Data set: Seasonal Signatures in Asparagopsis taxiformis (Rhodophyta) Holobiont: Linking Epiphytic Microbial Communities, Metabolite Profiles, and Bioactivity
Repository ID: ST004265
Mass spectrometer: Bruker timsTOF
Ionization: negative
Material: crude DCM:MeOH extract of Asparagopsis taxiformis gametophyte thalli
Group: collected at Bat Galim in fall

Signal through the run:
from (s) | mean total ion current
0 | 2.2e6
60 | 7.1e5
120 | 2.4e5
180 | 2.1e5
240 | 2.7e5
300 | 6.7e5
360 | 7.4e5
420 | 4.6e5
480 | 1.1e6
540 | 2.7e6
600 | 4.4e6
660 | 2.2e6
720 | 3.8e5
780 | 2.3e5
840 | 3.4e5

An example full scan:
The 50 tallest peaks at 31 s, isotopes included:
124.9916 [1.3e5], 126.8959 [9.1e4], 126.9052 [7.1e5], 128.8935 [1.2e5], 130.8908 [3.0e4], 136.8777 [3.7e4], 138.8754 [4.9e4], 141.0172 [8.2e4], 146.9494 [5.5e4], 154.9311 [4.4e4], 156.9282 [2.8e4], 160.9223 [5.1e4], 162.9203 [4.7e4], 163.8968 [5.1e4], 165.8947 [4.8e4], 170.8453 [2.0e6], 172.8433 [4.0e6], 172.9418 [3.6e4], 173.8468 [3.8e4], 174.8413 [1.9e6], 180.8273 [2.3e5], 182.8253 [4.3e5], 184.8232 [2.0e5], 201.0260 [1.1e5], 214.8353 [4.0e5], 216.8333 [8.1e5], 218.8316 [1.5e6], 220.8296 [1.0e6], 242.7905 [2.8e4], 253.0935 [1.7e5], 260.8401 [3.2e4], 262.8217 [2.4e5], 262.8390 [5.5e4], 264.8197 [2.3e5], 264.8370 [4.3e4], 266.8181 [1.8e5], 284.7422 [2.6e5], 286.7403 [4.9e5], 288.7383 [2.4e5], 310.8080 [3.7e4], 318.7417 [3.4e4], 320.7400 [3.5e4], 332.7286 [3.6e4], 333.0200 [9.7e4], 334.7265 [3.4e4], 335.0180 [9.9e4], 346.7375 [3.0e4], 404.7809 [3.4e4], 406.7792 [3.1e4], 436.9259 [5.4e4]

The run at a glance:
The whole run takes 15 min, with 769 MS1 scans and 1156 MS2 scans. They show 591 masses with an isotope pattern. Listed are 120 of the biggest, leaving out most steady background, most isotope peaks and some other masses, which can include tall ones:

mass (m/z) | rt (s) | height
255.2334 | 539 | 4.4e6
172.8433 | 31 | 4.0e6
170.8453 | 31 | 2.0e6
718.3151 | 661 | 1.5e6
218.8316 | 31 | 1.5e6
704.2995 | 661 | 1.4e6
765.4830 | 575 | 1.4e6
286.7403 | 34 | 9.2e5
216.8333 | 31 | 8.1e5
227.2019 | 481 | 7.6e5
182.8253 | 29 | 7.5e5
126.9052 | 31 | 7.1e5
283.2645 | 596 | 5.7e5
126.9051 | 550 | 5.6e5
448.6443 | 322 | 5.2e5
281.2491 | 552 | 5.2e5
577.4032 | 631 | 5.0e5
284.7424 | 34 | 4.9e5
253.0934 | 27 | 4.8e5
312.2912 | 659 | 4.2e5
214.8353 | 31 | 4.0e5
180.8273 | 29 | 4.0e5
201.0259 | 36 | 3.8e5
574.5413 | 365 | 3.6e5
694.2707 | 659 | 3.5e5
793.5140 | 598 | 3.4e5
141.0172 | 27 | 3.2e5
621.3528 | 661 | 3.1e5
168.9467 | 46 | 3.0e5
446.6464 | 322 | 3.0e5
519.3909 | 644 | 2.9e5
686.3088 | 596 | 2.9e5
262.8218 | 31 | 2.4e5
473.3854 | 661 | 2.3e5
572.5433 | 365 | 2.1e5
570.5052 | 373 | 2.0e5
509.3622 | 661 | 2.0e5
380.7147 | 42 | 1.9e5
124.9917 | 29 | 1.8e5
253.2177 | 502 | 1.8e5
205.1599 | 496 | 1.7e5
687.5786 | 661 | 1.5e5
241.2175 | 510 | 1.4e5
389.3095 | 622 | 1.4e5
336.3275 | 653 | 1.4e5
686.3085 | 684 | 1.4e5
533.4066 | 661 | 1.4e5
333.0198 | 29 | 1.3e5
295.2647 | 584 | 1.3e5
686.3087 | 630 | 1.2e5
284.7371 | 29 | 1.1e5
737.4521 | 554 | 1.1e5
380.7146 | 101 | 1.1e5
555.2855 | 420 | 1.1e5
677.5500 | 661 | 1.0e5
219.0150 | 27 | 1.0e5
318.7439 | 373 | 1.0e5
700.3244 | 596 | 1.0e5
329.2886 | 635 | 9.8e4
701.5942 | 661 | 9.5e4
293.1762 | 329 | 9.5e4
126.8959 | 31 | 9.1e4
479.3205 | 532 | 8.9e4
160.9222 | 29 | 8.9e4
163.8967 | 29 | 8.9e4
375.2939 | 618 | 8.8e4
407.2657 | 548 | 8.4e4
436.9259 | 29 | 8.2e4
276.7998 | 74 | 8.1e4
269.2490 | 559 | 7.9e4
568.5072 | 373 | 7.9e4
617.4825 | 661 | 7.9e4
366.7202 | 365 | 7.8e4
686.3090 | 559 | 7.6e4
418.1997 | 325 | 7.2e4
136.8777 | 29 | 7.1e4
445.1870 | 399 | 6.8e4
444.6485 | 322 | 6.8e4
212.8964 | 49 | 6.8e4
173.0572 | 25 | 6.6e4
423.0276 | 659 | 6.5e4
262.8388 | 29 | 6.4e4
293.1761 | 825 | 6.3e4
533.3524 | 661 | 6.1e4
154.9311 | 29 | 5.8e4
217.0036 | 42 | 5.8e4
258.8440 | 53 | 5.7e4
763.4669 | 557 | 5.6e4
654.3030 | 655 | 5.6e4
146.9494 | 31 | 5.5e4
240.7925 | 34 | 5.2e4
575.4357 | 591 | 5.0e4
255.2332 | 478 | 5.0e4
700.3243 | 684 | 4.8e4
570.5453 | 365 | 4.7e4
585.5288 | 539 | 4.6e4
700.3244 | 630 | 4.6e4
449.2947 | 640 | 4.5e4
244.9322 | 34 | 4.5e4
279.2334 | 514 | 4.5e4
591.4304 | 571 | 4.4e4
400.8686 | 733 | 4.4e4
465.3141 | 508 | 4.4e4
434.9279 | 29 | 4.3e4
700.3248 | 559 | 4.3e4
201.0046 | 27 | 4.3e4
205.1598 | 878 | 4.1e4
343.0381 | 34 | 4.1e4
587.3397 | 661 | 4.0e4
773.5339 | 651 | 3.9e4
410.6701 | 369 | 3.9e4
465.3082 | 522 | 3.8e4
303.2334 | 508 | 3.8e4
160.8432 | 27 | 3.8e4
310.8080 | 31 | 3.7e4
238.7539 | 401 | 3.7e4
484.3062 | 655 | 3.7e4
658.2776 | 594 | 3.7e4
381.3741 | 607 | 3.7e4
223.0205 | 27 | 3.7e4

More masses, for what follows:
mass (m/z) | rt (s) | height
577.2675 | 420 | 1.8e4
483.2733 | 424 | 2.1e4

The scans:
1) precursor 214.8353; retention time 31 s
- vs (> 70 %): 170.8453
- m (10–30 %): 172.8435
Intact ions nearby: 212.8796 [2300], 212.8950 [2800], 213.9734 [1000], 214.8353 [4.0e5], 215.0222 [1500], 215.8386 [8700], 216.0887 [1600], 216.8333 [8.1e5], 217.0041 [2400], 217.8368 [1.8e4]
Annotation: [M-H]- of C2H2Br2O2, probably Dibromoacetic acid, O=C(O)C(Br)Br. Class: Carboxylic acids and derivatives.
Ranked candidates for C2H2Br2O2 [M-H]-:
Dibromoacetic acid, O=C(O)C(Br)Br, p=81%
not listed, p=19%
Peak assignments:
170.8453 CHBr2- (loss of CO2)

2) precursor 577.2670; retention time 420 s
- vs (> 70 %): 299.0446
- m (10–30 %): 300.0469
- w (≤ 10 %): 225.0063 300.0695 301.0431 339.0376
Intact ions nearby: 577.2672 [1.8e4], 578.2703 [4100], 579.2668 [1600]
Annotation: Probably SQMG 16:0, C25H48O11S, as [M+Na-2H]-. Another ion of the same compound would help confirm this.
Peak assignments:
339.0376 C9H16NaO10S-
299.0446 C9H15O9S-

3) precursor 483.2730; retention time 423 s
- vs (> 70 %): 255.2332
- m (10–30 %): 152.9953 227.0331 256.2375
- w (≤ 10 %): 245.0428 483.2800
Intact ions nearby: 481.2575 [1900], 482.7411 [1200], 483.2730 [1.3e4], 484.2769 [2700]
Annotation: Level 3: LPG 16:0 | C22H45O9P | [M-H]-.
Peak assignments:
255.2332 C16H31O2-
245.0428 C6H14O8P-
227.0331 C6H12O7P-
152.9953 C3H6O5P-

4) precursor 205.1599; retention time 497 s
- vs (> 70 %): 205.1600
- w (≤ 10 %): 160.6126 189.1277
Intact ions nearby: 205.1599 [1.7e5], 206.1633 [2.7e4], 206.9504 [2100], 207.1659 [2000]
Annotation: Ion C14H21O-, likely [M-H]- of C14H22O; structure open. Class: Benzene and substituted derivatives. This scan alone may not settle the call.
Ranked candidates for C14H22O [M-H]-:
2,4-di-tert-Butylphenol, CC(C)(C)c1ccc(O)c(C(C)(C)C)c1, p=30%
2,6-Di-tert-butylphenol, CC(C)(C)c1cccc(C(C)(C)C)c1O, p=17%
2,5-Di-tert-butylphenol, CC(C)(C)c1ccc(C(C)(C)C)c(O)c1, p=15%
3,5-Di-tert-butylphenol, CC(C)(C)c1cc(O)cc(C(C)(C)C)c1, p=7%
3,4-ditert-butylphenol, CC(C)(C)c1ccc(O)cc1C(C)(C)C, p=3%
not listed, p=28%
Peak assignments:
205.1600 precursor
189.1277 C13H17O- (loss of CH4)

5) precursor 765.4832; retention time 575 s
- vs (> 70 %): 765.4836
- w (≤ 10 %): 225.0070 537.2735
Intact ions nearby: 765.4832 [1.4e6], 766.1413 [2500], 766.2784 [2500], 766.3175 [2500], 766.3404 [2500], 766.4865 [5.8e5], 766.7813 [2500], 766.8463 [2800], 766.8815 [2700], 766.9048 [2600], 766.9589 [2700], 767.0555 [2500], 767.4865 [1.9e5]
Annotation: Probably SQDG 30:0, C39H74O12S, as [M-H]-.
Peak assignments:
765.4836 precursor
537.2735 C25H45O10S-
225.0070 C6H9O7S-

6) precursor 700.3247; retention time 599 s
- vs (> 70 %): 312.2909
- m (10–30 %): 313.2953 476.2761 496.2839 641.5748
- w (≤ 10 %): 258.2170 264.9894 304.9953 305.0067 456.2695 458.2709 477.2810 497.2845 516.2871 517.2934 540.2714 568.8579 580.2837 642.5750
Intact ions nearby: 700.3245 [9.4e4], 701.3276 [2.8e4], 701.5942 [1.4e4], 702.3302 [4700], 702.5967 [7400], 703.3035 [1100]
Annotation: Formula only (level 4): C37H44FN7O6, [M-H]-.
Peak assignments:
540.2714 C30H34N7O3- (loss of C7H9FO3)

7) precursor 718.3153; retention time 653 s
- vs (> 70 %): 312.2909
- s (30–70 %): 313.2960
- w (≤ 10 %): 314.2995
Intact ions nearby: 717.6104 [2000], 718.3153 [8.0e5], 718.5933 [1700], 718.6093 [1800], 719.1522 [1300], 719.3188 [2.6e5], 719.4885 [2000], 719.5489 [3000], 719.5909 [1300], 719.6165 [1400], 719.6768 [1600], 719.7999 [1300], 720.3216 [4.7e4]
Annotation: Formula C37H43F2N7O6 ([M-H]-), rings plus double bonds: 19. No structure assigned.

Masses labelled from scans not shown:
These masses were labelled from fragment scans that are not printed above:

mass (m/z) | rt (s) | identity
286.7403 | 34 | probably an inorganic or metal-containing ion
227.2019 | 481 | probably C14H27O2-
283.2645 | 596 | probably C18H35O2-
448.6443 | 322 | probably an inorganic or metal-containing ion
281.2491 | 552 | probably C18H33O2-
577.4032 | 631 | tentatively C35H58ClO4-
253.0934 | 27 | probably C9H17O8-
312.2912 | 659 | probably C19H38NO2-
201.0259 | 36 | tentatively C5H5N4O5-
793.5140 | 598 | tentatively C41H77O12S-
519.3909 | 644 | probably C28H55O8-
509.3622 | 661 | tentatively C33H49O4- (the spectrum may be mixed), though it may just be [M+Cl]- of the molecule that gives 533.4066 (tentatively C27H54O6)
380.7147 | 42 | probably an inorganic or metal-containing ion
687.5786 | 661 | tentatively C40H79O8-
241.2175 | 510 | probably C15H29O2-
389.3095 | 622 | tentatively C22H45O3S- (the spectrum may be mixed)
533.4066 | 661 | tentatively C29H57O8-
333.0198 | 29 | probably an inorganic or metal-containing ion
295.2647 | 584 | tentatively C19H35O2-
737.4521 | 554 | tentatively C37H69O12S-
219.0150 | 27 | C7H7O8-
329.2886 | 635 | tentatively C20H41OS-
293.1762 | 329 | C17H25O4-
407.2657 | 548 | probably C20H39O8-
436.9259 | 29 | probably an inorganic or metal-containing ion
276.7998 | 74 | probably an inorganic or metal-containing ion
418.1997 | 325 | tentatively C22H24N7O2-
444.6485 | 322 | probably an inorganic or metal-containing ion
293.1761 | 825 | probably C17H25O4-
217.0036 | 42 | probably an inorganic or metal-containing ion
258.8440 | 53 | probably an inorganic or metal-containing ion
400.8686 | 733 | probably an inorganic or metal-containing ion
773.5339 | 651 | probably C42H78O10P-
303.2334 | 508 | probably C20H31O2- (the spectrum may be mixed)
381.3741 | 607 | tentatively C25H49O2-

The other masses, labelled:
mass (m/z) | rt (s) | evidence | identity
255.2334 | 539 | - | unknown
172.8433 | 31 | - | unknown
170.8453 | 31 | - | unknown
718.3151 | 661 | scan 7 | probably C37H43F2N7O6 [M-H]-
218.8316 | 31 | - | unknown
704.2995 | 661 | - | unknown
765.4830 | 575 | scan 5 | likely SQDG 30:0, C39H74O12S [M-H]-
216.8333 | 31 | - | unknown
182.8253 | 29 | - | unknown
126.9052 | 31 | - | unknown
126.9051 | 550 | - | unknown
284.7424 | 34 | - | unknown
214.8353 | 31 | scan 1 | likely Dibromoacetic acid, C2H2Br2O2 [M-H]-
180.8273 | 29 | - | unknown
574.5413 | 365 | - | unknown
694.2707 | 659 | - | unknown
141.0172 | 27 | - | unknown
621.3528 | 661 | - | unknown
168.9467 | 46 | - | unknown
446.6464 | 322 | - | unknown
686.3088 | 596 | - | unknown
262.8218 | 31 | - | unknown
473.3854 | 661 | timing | probably [M-H]- of the molecule that gives 533.4066 (tentatively C27H54O6)
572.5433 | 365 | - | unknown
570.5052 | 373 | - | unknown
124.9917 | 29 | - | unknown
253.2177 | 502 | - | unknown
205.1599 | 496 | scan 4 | probably C14H22O [M-H]-
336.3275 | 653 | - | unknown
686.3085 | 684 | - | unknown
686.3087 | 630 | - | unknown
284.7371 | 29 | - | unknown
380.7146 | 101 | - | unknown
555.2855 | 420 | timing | probably [M-H]- of the molecule that gives 577.2675 (likely SQMG 16:0)
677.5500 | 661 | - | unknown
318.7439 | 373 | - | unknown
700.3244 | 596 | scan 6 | probably C37H44FN7O6 [M-H]-
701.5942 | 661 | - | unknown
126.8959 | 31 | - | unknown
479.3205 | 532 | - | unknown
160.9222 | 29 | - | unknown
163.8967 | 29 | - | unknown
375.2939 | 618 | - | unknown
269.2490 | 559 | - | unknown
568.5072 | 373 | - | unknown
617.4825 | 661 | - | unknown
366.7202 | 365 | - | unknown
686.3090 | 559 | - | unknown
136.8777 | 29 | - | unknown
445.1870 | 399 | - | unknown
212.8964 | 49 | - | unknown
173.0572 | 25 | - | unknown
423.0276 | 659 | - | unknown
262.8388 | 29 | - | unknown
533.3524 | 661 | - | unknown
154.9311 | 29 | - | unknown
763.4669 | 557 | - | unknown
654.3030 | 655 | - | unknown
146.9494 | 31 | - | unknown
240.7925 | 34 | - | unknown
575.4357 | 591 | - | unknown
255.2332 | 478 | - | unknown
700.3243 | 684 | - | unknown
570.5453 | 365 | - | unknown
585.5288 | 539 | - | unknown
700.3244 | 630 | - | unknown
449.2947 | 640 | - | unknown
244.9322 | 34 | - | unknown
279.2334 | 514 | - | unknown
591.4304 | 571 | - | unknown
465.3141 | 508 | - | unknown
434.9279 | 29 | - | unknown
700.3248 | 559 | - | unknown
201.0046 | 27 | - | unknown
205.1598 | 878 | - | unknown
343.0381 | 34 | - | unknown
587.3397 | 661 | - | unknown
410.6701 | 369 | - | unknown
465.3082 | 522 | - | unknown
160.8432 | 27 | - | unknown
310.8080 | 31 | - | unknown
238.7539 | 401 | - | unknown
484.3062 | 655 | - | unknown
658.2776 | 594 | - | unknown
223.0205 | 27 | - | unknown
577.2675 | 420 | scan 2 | likely SQMG 16:0, C25H48O11S [M+Na-2H]-
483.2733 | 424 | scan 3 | LPG 16:0, C22H45O9P [M-H]-

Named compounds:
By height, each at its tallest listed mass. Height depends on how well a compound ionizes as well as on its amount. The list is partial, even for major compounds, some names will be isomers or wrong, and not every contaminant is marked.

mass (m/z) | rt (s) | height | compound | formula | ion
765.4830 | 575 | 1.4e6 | likely SQDG 30:0 | C39H74O12S | [M-H]-
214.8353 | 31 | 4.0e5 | likely Dibromoacetic acid | C2H2Br2O2 | [M-H]-
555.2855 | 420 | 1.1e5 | likely SQMG 16:0 | C25H48O11S | probably [M-H]-
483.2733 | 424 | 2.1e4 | LPG 16:0 | C22H45O9P | [M-H]-